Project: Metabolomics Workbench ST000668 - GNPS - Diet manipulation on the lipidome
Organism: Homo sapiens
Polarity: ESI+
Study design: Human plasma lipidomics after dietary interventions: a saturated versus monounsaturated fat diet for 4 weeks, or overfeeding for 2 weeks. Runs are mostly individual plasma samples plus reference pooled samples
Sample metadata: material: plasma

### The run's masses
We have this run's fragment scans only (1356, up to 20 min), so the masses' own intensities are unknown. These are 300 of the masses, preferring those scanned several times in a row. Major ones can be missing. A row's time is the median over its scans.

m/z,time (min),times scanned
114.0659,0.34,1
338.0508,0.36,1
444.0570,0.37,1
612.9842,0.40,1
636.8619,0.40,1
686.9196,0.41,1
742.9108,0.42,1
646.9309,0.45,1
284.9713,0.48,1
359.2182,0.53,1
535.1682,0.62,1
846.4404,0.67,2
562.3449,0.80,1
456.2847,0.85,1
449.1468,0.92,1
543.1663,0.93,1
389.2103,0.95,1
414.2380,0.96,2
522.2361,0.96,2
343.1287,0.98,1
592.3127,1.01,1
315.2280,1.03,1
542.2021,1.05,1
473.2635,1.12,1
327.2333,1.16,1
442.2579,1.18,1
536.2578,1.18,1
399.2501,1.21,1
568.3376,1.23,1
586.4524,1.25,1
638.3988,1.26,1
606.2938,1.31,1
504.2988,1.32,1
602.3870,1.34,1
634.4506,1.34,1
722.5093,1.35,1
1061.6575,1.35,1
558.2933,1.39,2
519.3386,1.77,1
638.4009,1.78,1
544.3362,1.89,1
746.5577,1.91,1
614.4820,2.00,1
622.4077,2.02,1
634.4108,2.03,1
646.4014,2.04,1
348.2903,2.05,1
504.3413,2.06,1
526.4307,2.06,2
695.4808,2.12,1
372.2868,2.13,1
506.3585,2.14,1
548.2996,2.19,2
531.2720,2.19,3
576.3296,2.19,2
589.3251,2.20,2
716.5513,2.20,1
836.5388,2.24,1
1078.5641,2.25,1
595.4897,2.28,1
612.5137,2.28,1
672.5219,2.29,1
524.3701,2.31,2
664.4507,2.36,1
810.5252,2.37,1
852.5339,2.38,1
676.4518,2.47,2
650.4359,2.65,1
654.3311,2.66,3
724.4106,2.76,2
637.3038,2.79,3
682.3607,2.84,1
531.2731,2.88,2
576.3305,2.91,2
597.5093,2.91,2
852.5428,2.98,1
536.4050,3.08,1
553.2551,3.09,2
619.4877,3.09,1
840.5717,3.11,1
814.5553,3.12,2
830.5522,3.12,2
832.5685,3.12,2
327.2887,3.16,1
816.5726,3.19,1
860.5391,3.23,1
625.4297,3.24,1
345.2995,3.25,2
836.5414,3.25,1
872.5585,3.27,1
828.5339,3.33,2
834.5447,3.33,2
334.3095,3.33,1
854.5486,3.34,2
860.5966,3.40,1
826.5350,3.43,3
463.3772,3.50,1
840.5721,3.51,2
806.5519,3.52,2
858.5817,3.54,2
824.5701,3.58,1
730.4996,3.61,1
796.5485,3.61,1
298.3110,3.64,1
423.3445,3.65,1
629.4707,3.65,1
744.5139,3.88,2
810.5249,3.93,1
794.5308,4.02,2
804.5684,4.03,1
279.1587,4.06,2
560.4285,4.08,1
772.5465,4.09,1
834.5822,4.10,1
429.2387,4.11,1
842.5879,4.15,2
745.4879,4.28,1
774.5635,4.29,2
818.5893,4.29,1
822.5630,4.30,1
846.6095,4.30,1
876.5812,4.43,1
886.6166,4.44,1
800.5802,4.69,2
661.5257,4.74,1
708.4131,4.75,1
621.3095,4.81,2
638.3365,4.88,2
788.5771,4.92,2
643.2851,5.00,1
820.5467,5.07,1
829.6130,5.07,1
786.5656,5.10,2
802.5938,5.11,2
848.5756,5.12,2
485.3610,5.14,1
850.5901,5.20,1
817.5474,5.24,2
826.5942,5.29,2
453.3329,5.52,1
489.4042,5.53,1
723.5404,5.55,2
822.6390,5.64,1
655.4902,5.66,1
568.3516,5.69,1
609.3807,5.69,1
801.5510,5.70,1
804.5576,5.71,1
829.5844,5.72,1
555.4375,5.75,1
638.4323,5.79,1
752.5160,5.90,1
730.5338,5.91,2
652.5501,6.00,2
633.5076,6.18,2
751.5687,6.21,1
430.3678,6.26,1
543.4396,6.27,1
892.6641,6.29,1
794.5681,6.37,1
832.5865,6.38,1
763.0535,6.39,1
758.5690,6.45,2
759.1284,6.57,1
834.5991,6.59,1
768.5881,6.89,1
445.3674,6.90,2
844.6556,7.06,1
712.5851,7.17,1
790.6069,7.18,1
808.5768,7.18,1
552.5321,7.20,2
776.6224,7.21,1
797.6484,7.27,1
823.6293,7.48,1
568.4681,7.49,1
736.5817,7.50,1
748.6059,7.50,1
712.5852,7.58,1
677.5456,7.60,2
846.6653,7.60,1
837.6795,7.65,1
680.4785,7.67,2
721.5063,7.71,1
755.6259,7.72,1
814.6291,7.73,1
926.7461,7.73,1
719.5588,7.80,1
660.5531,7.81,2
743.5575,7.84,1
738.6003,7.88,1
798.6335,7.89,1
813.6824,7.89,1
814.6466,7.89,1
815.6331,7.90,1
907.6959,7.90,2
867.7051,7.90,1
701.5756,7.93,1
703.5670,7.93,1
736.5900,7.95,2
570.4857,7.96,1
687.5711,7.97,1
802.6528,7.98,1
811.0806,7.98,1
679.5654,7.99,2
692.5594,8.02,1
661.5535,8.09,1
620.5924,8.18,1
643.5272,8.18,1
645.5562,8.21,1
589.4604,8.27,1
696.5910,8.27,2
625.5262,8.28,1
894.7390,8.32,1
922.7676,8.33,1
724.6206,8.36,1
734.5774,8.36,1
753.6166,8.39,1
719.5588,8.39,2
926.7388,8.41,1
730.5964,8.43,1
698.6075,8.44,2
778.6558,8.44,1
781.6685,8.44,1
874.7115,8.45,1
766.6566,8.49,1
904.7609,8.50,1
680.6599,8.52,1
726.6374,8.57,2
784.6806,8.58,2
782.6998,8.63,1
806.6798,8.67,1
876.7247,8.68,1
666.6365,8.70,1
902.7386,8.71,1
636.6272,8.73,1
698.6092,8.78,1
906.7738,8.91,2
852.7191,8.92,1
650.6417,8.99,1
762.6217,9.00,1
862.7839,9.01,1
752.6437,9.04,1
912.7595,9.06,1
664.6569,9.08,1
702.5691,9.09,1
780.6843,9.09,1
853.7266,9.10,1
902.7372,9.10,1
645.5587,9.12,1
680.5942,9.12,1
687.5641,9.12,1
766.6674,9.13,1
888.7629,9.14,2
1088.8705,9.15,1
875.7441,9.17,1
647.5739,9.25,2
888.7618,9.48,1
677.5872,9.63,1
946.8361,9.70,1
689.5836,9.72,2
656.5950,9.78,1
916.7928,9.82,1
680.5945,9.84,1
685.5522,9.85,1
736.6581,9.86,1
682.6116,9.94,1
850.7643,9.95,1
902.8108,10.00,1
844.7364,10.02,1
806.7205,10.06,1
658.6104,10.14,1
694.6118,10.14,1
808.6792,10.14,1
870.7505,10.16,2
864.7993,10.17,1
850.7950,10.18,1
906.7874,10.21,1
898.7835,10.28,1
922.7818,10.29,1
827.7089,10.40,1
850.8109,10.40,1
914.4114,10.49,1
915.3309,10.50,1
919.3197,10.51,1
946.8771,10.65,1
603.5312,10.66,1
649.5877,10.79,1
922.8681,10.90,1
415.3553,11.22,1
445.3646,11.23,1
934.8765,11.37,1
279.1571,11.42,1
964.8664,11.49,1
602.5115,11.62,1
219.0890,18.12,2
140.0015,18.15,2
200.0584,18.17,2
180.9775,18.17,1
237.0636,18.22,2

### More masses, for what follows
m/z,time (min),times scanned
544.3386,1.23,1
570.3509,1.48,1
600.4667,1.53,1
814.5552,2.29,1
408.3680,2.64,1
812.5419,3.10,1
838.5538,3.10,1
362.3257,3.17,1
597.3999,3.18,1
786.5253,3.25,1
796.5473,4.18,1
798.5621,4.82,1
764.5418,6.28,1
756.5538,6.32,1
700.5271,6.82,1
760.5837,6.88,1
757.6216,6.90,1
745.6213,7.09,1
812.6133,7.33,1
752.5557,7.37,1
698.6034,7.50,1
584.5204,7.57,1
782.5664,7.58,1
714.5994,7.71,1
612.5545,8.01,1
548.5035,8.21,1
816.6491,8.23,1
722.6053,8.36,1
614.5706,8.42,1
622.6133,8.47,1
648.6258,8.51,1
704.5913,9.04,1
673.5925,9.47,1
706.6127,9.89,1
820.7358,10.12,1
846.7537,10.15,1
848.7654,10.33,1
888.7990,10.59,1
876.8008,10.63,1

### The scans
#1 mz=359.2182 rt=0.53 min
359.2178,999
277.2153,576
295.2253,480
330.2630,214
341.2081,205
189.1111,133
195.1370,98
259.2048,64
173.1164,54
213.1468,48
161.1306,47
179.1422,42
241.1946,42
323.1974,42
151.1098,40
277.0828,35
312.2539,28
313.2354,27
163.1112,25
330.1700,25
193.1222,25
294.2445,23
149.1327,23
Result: [M+Na]+ of C20H32O4; best candidate, uncertain: Prostaglandin A1, CCCCCC(O)C=CC1C=CC(=O)C1CCCCCCC(=O)O. (p = 0.70).
Possible structures for C20H32O4 [M+Na]+ (probability): Prostaglandin A1, CCCCCC(O)C=CC1C=CC(=O)C1CCCCCCC(=O)O (0.70); CCCCCC=CCC1C(O)CC(=O)C1CC=CCCCC(=O)O (0.05); not listed (0.25)
Peak formulas, by exact mass: 359.2178 C20H32NaO4+ precursor; 341.2081 C20H30NaO3+ loss of H2O; 277.2153 C18H29O2+ loss of C2H3NaO2; 259.2048 C18H27O+ loss of C2H5NaO3; 241.1946 C18H25+; 213.1468 C10H22NaO3+ loss of C10H10O; 195.1370 C12H19O2+ loss of C8H13NaO2; 193.1222 C12H17O2+ loss of C8H15NaO2; 189.1111 C9H17O4+ loss of C11H15Na; 179.1422 C12H19O+ loss of C8H13NaO3; 173.1164 C9H17O3+ loss of C11H15NaO; 163.1112 C11H15O+ loss of C9H17NaO3; 151.1098 C8H16NaO+; 149.1327 C11H17+

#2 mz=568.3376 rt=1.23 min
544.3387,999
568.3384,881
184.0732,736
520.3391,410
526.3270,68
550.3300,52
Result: A weak lead: LPC 22:6, C30H50NO7P, [M+H]+.

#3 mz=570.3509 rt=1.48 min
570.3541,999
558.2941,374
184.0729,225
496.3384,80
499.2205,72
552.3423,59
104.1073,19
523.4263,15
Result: [M+H]+ of LPC 22:5, C30H52NO7P (rule-based lipid annotation).
Peak formulas, by exact mass: 570.3541 C30H53NO7P+ precursor; 552.3423 C30H51NO6P+ loss of H2O; 104.1073 C5H14NO+

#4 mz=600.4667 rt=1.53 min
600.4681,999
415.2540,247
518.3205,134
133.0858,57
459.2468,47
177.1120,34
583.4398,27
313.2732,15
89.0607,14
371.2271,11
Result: [M+NH4]+ of C30H62O10; a weak lead is Polidocanol, CCCCCCCCCCCCOCCOCCOCCOCCOCCOCCOCCOCCOCCO or something close to it. (p = 0.66).
Peak formulas, by exact mass: 600.4681 C30H66NO10+ precursor; 583.4398 C30H63O10+ loss of NH3; 415.2540 C18H39O10+ loss of C12H27N; 371.2271 C16H35O9+; 313.2732 C19H37O3+; 177.1120 C8H17O4+; 133.0858 C6H13O3+

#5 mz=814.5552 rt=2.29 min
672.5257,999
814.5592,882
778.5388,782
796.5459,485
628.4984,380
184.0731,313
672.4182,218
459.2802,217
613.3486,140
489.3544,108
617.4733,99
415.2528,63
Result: [M+Na]+ of PS 36:0, C42H82NO10P. (p = 0.99).
Peak formulas, by exact mass: 814.5592 C42H82NNaO10P+ precursor; 796.5459 C42H80NNaO9P+ loss of H2O; 672.5257 C36H76NNaO6P+ loss of C6H6O4; 672.4182 C33H64NNaO9P+ loss of C9H18O; 628.4984 C40H69O3P+•; 617.4733 C36H66NaO6+ loss of C6H16NO4P; 613.3486 C30H55NaO9P+; 489.3544 C28H50NaO5+

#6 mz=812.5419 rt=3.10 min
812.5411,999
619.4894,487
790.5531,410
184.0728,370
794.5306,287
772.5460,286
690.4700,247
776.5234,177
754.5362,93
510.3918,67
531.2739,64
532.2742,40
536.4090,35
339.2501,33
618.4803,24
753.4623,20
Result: Probably PC 36:5;O2, C44H78NO10P, as [M+H]+. (p = 0.73).
Peak formulas, by exact mass: 812.5411 C44H79NO10P+ precursor; 794.5306 C44H77NO9P+ loss of H2O; 776.5234 C44H75NO8P+ loss of 2 H2O; 754.5362 C42H77NO8P+ loss of C2H2O2; 619.4894 C38H67O6+ loss of C6H12NO4P; 536.4090 C28H59NO6P+; 531.2739 C26H44O9P+

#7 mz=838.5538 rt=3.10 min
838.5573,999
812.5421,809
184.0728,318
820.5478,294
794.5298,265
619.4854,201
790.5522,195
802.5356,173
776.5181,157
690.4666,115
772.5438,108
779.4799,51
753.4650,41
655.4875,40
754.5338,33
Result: A weak lead: PC 38:6;O2, C46H80NO10P, [M+H]+. A better scan would help confirm this. (p = 0.61).
Peak formulas, by exact mass: 838.5573 C46H81NO10P+ precursor; 820.5478 C46H79NO9P+ loss of H2O; 812.5421 C44H79NO10P+ loss of C2H2; 802.5356 C46H77NO8P+ loss of 2 H2O; 794.5298 C44H77NO9P+ loss of C2H4O; 779.4799 C43H72O10P+ loss of C3H9N; 776.5181 C44H75NO8P+ loss of C2H6O2; 772.5438 C42H79NO9P+ loss of C4H2O; 754.5338 C42H77NO8P+ loss of C4H4O2; 753.4650 C41H70O10P+ loss of C5H11N; 619.4854 C38H68O4P+

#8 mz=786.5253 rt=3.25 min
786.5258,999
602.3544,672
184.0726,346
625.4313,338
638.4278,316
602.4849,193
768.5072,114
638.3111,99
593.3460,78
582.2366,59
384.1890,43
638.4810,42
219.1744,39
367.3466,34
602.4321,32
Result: Probably PC 34:4;O2, C42H76NO10P, as [M+H]+. (p = 0.76).
Peak formulas, by exact mass: 786.5258 C42H77NO10P+ precursor; 602.3544 C31H55O9P+•; 593.3460 C29H54O10P+ loss of C13H23N; 219.1744 C15H23O+

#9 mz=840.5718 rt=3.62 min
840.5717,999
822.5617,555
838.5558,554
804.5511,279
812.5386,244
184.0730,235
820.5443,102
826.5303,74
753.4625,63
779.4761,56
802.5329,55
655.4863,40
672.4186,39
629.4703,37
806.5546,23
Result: A weak lead: PC 38:5;O2, C46H82NO10P, [M+H]+. (p = 0.56).
Peak formulas, by exact mass: 840.5717 C46H83NO10P+ precursor; 822.5617 C46H81NO9P+ loss of H2O; 812.5386 C44H79NO10P+ loss of C2H4; 804.5511 C46H79NO8P+ loss of 2 H2O; 672.4186 C35H63NO9P+ loss of C11H20O; 655.4863 C34H72O9P+ loss of C12H11NO; 629.4703 C39H66O4P+

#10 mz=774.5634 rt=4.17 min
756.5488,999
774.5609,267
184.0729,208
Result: A weak lead: PC 34:2;O, C42H80NO9P, [M+H]+. (p = 0.60).
Peak formulas, by exact mass: 774.5609 C42H81NO9P+ precursor; 756.5488 C42H79NO8P+ loss of H2O

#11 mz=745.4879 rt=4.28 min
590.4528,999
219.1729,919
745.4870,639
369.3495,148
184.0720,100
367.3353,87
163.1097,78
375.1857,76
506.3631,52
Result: [M+NH4]+ of C44H61N3O6; best candidate, uncertain: CC(C)(C)c1cc(Cn2c(=O)n(Cc3cc(C(C)(C)C)c(O)c(C(C)(C)C)c3)c(=O)n(Cc3cc(C(C)(C)C)c(O)c(C(C)(C)C)c3)c2=O)ccc1O. (p = 0.61). Likely class: Benzene and substituted derivatives. A better scan would help confirm this.
Possible structures for C44H61N3O6 [M+NH4]+ (probability): CC(C)(C)c1cc(Cn2c(=O)n(Cc3cc(C(C)(C)C)c(O)c(C(C)(C)C)c3)c(=O)n(Cc3cc(C(C)(C)C)c(O)c(C(C)(C)C)c3)c2=O)ccc1O (0.61); not listed (0.39)
Peak formulas, by exact mass: 745.4870 C44H65N4O6+ precursor; 506.3631 C33H48NO3+; 375.1857 C27H23N2+; 369.3495 C27H45+; 367.3353 C27H43+

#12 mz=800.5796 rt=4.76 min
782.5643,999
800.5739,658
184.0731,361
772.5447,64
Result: A weak lead: PC 36:3;O, C44H82NO9P, [M+H]+. (p = 0.58).
Peak formulas, by exact mass: 800.5739 C44H83NO9P+ precursor; 782.5643 C44H81NO8P+ loss of H2O; 772.5447 C42H79NO9P+ loss of C2H4

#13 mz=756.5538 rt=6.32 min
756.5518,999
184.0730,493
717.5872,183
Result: PC 34:3, C42H78NO8P, [M+H]+; phosphatidylcholine by its class-specific fragments.

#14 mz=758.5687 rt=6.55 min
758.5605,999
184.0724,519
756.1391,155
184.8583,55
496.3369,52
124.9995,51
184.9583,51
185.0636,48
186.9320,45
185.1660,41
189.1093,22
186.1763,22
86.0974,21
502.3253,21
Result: [M+H]+ of PC 34:2, C42H80NO8P (rule-based lipid annotation).
Peak formulas, by exact mass: 758.5605 C42H81NO8P+ precursor; 496.3369 C24H51NO7P+; 124.9995 C2H6O4P+

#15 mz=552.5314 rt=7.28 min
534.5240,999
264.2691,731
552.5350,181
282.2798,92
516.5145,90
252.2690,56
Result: Lipid: Cer 18:1;O2/17:0 (C35H69NO3, [M+H]+). Double-bond positions are not determined.
Peak formulas, by exact mass: 552.5350 C35H70NO3+ precursor; 534.5240 C35H68NO2+ loss of H2O; 516.5145 C35H66NO+ loss of 2 H2O; 282.2798 C18H36NO+; 264.2691 C18H34N+; 252.2690 C17H34N+

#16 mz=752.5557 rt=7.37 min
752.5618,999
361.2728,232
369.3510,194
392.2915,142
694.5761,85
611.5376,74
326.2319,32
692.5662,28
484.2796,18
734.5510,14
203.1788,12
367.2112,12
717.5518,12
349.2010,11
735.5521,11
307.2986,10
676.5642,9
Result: [M+H]+ of PE O-38:5, C43H78NO7P. (p = 0.92).
Peak formulas, by exact mass: 752.5618 C43H79NO7P+ precursor; 734.5510 C43H77NO6P+ loss of H2O; 611.5376 C41H71O3+ loss of C2H8NO4P; 484.2796 C25H43NO6P+; 392.2915 C20H43NO4P+; 369.3510 C27H45+; 361.2728 C23H37O3+; 326.2319 C18H32NO4+; 307.2986 C21H39O+; 203.1788 C15H23+

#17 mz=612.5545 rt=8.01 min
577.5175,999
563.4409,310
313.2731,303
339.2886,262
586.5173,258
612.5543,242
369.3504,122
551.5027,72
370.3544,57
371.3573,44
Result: Level 3: DG 16:0_18:1 | C37H70O5 | [M+NH4]+.
Peak formulas, by exact mass: 612.5543 C37H74NO5+ precursor; 577.5175 C37H69O4+ loss of H2O + NH3; 551.5027 C35H67O4+ loss of C2H7NO; 339.2886 C21H39O3+; 313.2731 C19H37O3+

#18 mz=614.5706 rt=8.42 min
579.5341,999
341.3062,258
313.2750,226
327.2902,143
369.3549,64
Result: Fragments are those of a diacylglycerol. Mass fits DG 34:0, C37H72O5, as [M+NH4]+. Sum composition; the individual chains are not resolved.
Peak formulas, by exact mass: 579.5341 C37H71O4+ loss of H2O + NH3; 341.3062 C21H41O3+; 327.2902 C20H39O3+; 313.2750 C19H37O3+

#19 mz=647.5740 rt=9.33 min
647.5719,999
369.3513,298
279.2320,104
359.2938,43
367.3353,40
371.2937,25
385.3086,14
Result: A weak lead: CE 18:3, C45H74O2, [M+H]+. (p = 0.51).
Peak formulas, by exact mass: 647.5719 C45H75O2+ precursor; 385.3086 C26H41O2+; 371.2937 C25H39O2+; 369.3513 C27H45+; 367.3353 C27H43+; 359.2938 C24H39O2+; 279.2320 C18H31O2+

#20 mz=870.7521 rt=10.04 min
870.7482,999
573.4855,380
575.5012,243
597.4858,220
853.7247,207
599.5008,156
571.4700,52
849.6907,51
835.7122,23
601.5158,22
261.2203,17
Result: Lipid: TG 52:5 (C55H96O6, [M+NH4]+).
Peak formulas, by exact mass: 870.7482 C55H100NO6+ precursor; 853.7247 C55H97O6+ loss of NH3; 835.7122 C55H95O5+ loss of H2O + NH3; 601.5158 C39H69O4+; 599.5008 C39H67O4+; 597.4858 C39H65O4+; 575.5012 C37H67O4+; 573.4855 C37H65O4+; 571.4700 C37H63O4+; 261.2203 C18H29O+

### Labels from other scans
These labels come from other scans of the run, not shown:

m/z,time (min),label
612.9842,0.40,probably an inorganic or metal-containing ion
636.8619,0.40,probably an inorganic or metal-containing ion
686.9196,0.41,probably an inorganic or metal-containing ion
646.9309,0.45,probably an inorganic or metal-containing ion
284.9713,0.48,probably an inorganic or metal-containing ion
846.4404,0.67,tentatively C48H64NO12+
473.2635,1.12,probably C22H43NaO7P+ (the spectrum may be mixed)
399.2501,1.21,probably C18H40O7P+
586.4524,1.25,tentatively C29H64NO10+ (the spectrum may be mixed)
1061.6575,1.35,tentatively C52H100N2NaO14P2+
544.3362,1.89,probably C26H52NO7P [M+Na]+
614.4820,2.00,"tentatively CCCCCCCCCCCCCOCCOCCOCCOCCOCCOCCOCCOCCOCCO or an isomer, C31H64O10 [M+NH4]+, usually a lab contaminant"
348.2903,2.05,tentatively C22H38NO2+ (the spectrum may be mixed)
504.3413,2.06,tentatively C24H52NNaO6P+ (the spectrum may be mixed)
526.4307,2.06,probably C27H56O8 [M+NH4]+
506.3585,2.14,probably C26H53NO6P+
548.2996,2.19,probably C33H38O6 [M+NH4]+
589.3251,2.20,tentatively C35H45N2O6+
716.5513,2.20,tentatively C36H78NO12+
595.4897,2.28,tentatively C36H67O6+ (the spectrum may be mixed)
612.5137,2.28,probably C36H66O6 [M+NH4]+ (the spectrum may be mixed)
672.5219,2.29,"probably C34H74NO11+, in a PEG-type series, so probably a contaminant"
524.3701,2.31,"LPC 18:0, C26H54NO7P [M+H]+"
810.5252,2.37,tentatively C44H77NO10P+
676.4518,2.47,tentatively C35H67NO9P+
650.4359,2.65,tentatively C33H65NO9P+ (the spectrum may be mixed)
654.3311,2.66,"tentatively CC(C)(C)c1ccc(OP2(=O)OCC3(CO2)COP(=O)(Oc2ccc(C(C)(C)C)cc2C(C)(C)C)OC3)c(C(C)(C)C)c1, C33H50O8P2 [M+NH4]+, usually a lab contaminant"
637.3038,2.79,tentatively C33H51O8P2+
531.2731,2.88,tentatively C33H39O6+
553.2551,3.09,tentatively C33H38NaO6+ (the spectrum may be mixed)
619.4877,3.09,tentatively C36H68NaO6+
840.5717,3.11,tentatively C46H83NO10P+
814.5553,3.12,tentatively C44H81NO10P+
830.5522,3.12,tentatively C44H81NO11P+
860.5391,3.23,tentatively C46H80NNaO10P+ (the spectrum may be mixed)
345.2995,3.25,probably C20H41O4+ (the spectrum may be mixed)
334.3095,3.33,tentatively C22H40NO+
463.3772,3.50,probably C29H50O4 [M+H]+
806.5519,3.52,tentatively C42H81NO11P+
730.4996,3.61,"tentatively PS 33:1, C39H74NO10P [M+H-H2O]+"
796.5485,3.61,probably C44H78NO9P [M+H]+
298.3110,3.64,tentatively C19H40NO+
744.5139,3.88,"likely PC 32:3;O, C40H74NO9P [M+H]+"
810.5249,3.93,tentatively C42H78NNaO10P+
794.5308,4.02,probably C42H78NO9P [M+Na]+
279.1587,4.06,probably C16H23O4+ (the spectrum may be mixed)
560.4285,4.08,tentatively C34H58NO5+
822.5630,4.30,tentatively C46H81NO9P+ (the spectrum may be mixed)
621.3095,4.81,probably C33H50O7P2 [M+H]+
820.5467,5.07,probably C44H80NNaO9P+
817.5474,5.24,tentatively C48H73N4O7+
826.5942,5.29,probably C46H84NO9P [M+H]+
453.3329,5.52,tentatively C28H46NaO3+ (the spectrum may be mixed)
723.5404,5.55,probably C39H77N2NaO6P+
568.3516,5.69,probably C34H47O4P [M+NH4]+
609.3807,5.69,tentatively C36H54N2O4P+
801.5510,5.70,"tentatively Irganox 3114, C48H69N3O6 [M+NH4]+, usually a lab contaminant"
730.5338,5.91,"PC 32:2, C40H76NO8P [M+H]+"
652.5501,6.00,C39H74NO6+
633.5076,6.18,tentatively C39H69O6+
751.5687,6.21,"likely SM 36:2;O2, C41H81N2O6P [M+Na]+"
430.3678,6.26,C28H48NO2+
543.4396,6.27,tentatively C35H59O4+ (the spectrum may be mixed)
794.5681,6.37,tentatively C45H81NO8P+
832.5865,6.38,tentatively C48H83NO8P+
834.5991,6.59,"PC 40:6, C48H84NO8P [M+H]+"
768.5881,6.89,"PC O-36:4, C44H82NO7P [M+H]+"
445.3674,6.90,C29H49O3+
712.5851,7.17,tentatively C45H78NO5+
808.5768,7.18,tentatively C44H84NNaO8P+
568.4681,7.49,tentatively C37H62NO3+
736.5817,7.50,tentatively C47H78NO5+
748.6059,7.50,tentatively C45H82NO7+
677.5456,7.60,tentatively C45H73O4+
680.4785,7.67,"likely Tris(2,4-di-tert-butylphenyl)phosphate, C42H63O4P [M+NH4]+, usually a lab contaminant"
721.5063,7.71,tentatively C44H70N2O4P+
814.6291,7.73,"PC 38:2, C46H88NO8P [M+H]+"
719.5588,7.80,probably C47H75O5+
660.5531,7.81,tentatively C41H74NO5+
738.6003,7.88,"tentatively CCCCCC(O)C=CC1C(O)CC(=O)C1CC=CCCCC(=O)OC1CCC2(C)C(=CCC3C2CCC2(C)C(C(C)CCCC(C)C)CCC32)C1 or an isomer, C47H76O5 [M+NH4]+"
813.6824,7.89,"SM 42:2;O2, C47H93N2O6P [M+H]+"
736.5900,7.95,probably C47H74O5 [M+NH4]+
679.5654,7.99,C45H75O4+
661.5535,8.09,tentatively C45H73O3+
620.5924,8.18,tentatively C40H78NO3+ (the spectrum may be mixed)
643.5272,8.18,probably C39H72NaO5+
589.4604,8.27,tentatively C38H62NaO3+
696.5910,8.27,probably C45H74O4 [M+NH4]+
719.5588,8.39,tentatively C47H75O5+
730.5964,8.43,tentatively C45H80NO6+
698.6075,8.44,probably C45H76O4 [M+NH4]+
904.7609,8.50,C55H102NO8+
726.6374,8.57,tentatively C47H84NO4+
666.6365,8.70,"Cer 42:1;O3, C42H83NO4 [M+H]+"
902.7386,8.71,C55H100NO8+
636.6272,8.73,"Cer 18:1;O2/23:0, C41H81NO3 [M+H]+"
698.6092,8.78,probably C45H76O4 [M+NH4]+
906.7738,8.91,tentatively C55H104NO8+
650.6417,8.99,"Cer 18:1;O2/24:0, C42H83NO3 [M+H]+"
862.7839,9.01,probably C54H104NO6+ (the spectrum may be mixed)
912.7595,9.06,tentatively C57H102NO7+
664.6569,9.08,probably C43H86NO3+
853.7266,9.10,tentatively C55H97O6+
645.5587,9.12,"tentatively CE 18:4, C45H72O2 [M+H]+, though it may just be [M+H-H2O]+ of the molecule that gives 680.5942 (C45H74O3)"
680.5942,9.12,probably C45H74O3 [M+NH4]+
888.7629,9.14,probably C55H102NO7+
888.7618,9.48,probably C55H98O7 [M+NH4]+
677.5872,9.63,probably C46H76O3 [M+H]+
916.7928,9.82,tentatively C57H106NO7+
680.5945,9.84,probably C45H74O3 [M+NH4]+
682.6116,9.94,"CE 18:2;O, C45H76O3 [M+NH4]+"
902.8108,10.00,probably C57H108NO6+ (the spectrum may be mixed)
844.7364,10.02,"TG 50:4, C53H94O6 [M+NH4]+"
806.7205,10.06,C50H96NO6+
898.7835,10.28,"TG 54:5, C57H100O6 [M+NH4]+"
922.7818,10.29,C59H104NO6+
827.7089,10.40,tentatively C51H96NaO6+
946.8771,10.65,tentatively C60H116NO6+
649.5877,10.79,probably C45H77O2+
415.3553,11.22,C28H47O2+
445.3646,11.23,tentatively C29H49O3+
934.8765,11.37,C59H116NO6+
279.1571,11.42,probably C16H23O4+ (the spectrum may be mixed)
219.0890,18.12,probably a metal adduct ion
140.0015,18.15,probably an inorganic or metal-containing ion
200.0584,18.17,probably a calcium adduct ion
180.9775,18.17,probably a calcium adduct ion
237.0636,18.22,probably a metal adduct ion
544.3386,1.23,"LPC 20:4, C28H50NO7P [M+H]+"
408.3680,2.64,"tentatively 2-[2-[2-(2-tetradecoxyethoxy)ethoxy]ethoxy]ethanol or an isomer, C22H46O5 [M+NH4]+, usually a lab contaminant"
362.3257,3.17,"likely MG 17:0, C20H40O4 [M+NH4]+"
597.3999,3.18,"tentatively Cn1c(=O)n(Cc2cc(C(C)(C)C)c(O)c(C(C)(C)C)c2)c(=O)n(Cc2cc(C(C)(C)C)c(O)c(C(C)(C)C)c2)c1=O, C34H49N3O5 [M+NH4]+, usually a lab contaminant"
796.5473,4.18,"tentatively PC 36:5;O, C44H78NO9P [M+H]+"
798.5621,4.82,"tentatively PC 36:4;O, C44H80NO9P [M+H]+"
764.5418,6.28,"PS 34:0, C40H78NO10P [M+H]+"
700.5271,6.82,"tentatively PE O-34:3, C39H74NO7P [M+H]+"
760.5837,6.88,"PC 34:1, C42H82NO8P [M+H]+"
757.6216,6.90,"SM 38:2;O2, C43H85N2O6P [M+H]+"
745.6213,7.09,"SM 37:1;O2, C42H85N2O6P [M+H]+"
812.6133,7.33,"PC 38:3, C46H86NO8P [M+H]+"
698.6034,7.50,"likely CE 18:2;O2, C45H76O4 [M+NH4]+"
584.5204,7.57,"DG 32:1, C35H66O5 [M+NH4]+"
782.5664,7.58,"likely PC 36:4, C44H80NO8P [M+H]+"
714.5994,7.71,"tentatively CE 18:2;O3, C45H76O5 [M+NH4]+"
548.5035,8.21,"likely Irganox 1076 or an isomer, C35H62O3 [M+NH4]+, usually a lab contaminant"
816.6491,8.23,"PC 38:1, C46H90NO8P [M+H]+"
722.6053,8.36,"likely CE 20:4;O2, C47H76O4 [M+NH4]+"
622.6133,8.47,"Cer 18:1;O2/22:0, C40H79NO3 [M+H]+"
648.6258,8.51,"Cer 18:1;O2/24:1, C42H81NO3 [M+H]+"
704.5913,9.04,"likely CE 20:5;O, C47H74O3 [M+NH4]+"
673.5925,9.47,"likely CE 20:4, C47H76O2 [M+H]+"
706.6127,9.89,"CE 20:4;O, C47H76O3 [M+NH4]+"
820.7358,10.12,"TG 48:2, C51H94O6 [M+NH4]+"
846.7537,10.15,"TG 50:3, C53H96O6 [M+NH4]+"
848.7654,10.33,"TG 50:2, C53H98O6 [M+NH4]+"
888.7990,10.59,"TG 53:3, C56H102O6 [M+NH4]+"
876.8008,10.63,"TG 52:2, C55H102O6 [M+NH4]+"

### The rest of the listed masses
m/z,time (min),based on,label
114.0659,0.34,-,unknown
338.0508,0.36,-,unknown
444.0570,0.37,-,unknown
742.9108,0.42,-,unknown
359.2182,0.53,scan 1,"tentatively Prostaglandin A1, C20H32O4 [M+Na]+"
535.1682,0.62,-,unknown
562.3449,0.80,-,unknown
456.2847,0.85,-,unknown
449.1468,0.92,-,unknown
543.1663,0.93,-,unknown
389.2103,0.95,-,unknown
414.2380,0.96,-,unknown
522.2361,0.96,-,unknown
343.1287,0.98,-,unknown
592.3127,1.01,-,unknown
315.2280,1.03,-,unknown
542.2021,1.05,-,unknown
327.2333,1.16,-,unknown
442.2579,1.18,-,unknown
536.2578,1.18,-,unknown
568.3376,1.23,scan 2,"tentatively LPC 22:6, C30H50NO7P [M+H]+"
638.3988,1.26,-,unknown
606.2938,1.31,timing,probably [M+K]+ of the molecule that gives 568.3376 (tentatively LPC 22:6)
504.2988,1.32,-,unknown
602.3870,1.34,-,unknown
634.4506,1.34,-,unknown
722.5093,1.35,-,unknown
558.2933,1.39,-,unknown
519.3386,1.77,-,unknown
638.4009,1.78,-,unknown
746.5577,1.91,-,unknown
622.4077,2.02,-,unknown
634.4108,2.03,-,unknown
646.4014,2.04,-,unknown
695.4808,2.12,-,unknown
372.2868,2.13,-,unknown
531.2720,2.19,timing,probably [M+H]+ of the molecule that gives 548.2996 (C33H38O6)
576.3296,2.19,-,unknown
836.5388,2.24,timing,probably [M+2Na-H]+ of the molecule that gives 814.5552 (PS 36:0)
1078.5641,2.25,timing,probably [2M+NH4]+ of the molecule that gives 548.2996 (C33H38O6)
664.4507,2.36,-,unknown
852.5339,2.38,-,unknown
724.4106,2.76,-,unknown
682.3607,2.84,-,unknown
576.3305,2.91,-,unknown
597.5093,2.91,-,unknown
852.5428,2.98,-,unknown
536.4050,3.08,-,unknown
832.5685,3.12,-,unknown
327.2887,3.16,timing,probably [M+H-H2O]+ of the molecule that gives 362.3257 (likely MG 17:0)
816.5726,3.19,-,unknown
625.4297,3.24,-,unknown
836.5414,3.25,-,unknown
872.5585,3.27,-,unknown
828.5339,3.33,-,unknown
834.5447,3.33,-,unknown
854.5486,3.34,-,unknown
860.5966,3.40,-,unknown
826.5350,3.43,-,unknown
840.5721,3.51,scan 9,"tentatively PC 38:5;O2, C46H82NO10P [M+H]+"
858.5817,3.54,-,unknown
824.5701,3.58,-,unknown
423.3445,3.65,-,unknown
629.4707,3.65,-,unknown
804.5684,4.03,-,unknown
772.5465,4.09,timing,probably [M+H]+ of the molecule that gives 794.5308 (C42H78NO9P)
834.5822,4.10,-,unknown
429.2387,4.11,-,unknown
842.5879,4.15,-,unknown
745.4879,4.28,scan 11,"tentatively CC(C)(C)c1cc(Cn2c(=O)n(Cc3cc(C(C)(C)C)c(O)c(C(C)(C)C)c3)c(=O)n(Cc3cc(C(C)(C)C)c(O)c(C(C)(C)C)c3)c2=O)ccc1O, C44H61N3O6 [M+NH4]+, usually a lab contaminant"
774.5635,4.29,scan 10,"tentatively PC 34:2;O, C42H80NO9P [M+H]+"
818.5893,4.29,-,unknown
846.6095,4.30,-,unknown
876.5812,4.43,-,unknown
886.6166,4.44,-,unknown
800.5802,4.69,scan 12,"tentatively PC 36:3;O, C44H82NO9P [M+H]+"
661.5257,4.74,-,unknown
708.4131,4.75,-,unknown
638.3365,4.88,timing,probably [M+NH4]+ of the molecule that gives 621.3095 (C33H50O7P2)
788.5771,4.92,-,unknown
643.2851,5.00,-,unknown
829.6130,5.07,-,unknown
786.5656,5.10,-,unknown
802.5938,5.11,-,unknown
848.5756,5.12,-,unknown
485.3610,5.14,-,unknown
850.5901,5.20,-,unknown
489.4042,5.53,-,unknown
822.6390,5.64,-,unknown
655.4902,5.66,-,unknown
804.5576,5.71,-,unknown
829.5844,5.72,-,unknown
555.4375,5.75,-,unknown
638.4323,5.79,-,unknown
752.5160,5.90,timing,probably [M+Na]+ of the molecule that gives 730.5338 (PC 32:2)
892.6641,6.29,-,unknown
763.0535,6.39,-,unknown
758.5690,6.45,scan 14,"PC 34:2, C42H80NO8P [M+H]+"
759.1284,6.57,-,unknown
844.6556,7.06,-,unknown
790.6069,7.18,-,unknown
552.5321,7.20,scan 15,"Cer 18:1;O2/17:0, C35H69NO3 [M+H]+"
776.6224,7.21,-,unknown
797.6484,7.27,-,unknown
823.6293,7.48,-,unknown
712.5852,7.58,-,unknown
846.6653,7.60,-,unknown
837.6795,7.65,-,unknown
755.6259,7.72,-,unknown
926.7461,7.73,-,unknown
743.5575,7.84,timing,probably [M+Na]+ of the molecule that gives 738.6003 (C47H76O5)
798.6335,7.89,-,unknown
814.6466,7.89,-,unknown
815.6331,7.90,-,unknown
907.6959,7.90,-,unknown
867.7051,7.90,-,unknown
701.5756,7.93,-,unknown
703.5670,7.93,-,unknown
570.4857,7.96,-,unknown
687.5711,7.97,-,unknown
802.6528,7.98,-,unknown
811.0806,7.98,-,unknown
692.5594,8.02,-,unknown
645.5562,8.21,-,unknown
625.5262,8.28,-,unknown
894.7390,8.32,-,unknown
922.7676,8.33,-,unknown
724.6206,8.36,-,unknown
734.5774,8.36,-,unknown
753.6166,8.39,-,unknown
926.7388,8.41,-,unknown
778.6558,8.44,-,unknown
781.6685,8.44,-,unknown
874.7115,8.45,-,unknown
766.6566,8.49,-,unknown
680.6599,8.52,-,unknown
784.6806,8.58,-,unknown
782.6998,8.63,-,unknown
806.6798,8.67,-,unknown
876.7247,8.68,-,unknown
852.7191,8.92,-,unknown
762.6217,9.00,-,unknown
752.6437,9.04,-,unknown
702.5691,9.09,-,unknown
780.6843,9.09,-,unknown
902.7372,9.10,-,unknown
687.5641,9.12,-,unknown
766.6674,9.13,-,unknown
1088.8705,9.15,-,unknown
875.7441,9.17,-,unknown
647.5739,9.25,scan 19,"tentatively CE 18:3, C45H74O2 [M+H]+"
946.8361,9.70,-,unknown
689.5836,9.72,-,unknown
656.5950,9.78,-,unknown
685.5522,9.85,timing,probably [M+Na]+ of the molecule that gives 680.5945 (C45H74O3)
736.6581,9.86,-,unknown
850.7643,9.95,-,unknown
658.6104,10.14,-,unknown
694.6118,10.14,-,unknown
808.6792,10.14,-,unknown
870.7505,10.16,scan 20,"TG 52:5, C55H96O6 [M+NH4]+"
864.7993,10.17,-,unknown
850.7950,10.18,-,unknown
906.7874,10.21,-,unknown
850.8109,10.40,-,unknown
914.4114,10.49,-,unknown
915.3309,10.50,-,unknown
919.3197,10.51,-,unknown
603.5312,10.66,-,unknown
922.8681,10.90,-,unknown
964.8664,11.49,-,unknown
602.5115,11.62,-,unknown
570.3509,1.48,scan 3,"LPC 22:5, C30H52NO7P [M+H]+"
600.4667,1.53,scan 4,"tentatively Polidocanol or an isomer, C30H62O10 [M+NH4]+, usually a lab contaminant"
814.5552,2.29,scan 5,"PS 36:0, C42H82NO10P [M+Na]+"
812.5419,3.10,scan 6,"likely PC 36:5;O2, C44H78NO10P [M+H]+"
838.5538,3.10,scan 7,"tentatively PC 38:6;O2, C46H80NO10P [M+H]+"
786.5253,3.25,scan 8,"likely PC 34:4;O2, C42H76NO10P [M+H]+"
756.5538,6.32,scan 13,"PC 34:3, C42H78NO8P [M+H]+"
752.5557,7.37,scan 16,"PE O-38:5, C43H78NO7P [M+H]+"
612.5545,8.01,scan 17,"DG 16:0_18:1, C37H70O5 [M+NH4]+"
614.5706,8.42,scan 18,"DG 34:0, C37H72O5 [M+NH4]+"

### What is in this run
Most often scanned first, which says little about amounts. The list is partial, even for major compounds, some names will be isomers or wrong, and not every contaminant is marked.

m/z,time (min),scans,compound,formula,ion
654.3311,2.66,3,"tentatively CC(C)(C)c1ccc(OP2(=O)OCC3(CO2)COP(=O)(Oc2ccc(C(C)(C)C)cc2C(C)(C)C)OC3)c(C(C)(C)C)c1, usually a lab contaminant",C33H50O8P2,[M+NH4]+
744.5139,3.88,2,likely PC 32:3;O,C40H74NO9P,[M+H]+
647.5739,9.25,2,tentatively CE 18:3,C45H74O2,[M+H]+
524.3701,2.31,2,LPC 18:0,C26H54NO7P,[M+H]+
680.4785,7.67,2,"likely Tris(2,4-di-tert-butylphenyl)phosphate, usually a lab contaminant",C42H63O4P,[M+NH4]+
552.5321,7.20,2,Cer 18:1;O2/17:0,C35H69NO3,[M+H]+
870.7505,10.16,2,TG 52:5,C55H96O6,[M+NH4]+
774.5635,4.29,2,tentatively PC 34:2;O,C42H80NO9P,[M+H]+
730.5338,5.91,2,PC 32:2,C40H76NO8P,[M+H]+
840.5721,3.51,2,tentatively PC 38:5;O2,C46H82NO10P,[M+H]+
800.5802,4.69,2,tentatively PC 36:3;O,C44H82NO9P,[M+H]+
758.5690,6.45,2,PC 34:2,C42H80NO8P,[M+H]+
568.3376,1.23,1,tentatively LPC 22:6,C30H50NO7P,[M+H]+
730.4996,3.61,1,tentatively PS 33:1,C39H74NO10P,[M+H-H2O]+
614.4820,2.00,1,"tentatively CCCCCCCCCCCCCOCCOCCOCCOCCOCCOCCOCCOCCOCCO or an isomer, usually a lab contaminant",C31H64O10,[M+NH4]+
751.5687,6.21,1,likely SM 36:2;O2,C41H81N2O6P,[M+Na]+
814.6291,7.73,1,PC 38:2,C46H88NO8P,[M+H]+
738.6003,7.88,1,tentatively CCCCCC(O)C=CC1C(O)CC(=O)C1CC=CCCCC(=O)OC1CCC2(C)C(=CCC3C2CCC2(C)C(C(C)CCCC(C)C)CCC32)C1 or an isomer,C47H76O5,[M+NH4]+
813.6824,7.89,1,SM 42:2;O2,C47H93N2O6P,[M+H]+
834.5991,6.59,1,PC 40:6,C48H84NO8P,[M+H]+
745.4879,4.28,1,"tentatively CC(C)(C)c1cc(Cn2c(=O)n(Cc3cc(C(C)(C)C)c(O)c(C(C)(C)C)c3)c(=O)n(Cc3cc(C(C)(C)C)c(O)c(C(C)(C)C)c3)c2=O)ccc1O, usually a lab contaminant",C44H61N3O6,[M+NH4]+
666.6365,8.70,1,Cer 42:1;O3,C42H83NO4,[M+H]+
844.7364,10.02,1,TG 50:4,C53H94O6,[M+NH4]+
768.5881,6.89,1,PC O-36:4,C44H82NO7P,[M+H]+
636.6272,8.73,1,Cer 18:1;O2/23:0,C41H81NO3,[M+H]+
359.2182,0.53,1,tentatively Prostaglandin A1,C20H32O4,[M+Na]+
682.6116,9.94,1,CE 18:2;O,C45H76O3,[M+NH4]+
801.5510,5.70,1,"tentatively Irganox 3114, usually a lab contaminant",C48H69N3O6,[M+NH4]+
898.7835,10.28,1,TG 54:5,C57H100O6,[M+NH4]+
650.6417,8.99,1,Cer 18:1;O2/24:0,C42H83NO3,[M+H]+
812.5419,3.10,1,likely PC 36:5;O2,C44H78NO10P,[M+H]+
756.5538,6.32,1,PC 34:3,C42H78NO8P,[M+H]+
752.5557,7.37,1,PE O-38:5,C43H78NO7P,[M+H]+
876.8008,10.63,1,TG 52:2,C55H102O6,[M+NH4]+
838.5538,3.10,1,tentatively PC 38:6;O2,C46H80NO10P,[M+H]+
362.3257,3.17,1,likely MG 17:0,C20H40O4,[M+NH4]+
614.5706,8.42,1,DG 34:0,C37H72O5,[M+NH4]+
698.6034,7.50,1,likely CE 18:2;O2,C45H76O4,[M+NH4]+
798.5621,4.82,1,tentatively PC 36:4;O,C44H80NO9P,[M+H]+
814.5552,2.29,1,PS 36:0,C42H82NO10P,[M+Na]+
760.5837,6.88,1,PC 34:1,C42H82NO8P,[M+H]+
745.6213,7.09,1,SM 37:1;O2,C42H85N2O6P,[M+H]+
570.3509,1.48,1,LPC 22:5,C30H52NO7P,[M+H]+
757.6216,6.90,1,SM 38:2;O2,C43H85N2O6P,[M+H]+
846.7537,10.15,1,TG 50:3,C53H96O6,[M+NH4]+
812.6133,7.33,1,PC 38:3,C46H86NO8P,[M+H]+
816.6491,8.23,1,PC 38:1,C46H90NO8P,[M+H]+
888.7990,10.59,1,TG 53:3,C56H102O6,[M+NH4]+
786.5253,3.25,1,likely PC 34:4;O2,C42H76NO10P,[M+H]+
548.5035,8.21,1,"likely Irganox 1076 or an isomer, usually a lab contaminant",C35H62O3,[M+NH4]+
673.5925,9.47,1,likely CE 20:4,C47H76O2,[M+H]+
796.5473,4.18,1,tentatively PC 36:5;O,C44H78NO9P,[M+H]+
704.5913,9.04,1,likely CE 20:5;O,C47H74O3,[M+NH4]+
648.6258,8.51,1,Cer 18:1;O2/24:1,C42H81NO3,[M+H]+
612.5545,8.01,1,DG 16:0_18:1,C37H70O5,[M+NH4]+
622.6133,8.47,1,Cer 18:1;O2/22:0,C40H79NO3,[M+H]+
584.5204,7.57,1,DG 32:1,C35H66O5,[M+NH4]+
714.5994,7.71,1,tentatively CE 18:2;O3,C45H76O5,[M+NH4]+
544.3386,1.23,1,LPC 20:4,C28H50NO7P,[M+H]+
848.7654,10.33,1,TG 50:2,C53H98O6,[M+NH4]+
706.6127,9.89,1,CE 20:4;O,C47H76O3,[M+NH4]+
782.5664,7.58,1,likely PC 36:4,C44H80NO8P,[M+H]+
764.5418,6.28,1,PS 34:0,C40H78NO10P,[M+H]+
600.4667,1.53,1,"tentatively Polidocanol or an isomer, usually a lab contaminant",C30H62O10,[M+NH4]+
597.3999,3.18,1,"tentatively Cn1c(=O)n(Cc2cc(C(C)(C)C)c(O)c(C(C)(C)C)c2)c(=O)n(Cc2cc(C(C)(C)C)c(O)c(C(C)(C)C)c2)c1=O, usually a lab contaminant",C34H49N3O5,[M+NH4]+
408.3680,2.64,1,"tentatively 2-[2-[2-(2-tetradecoxyethoxy)ethoxy]ethoxy]ethanol or an isomer, usually a lab contaminant",C22H46O5,[M+NH4]+
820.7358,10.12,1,TG 48:2,C51H94O6,[M+NH4]+
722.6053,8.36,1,likely CE 20:4;O2,C47H76O4,[M+NH4]+
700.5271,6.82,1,tentatively PE O-34:3,C39H74NO7P,[M+H]+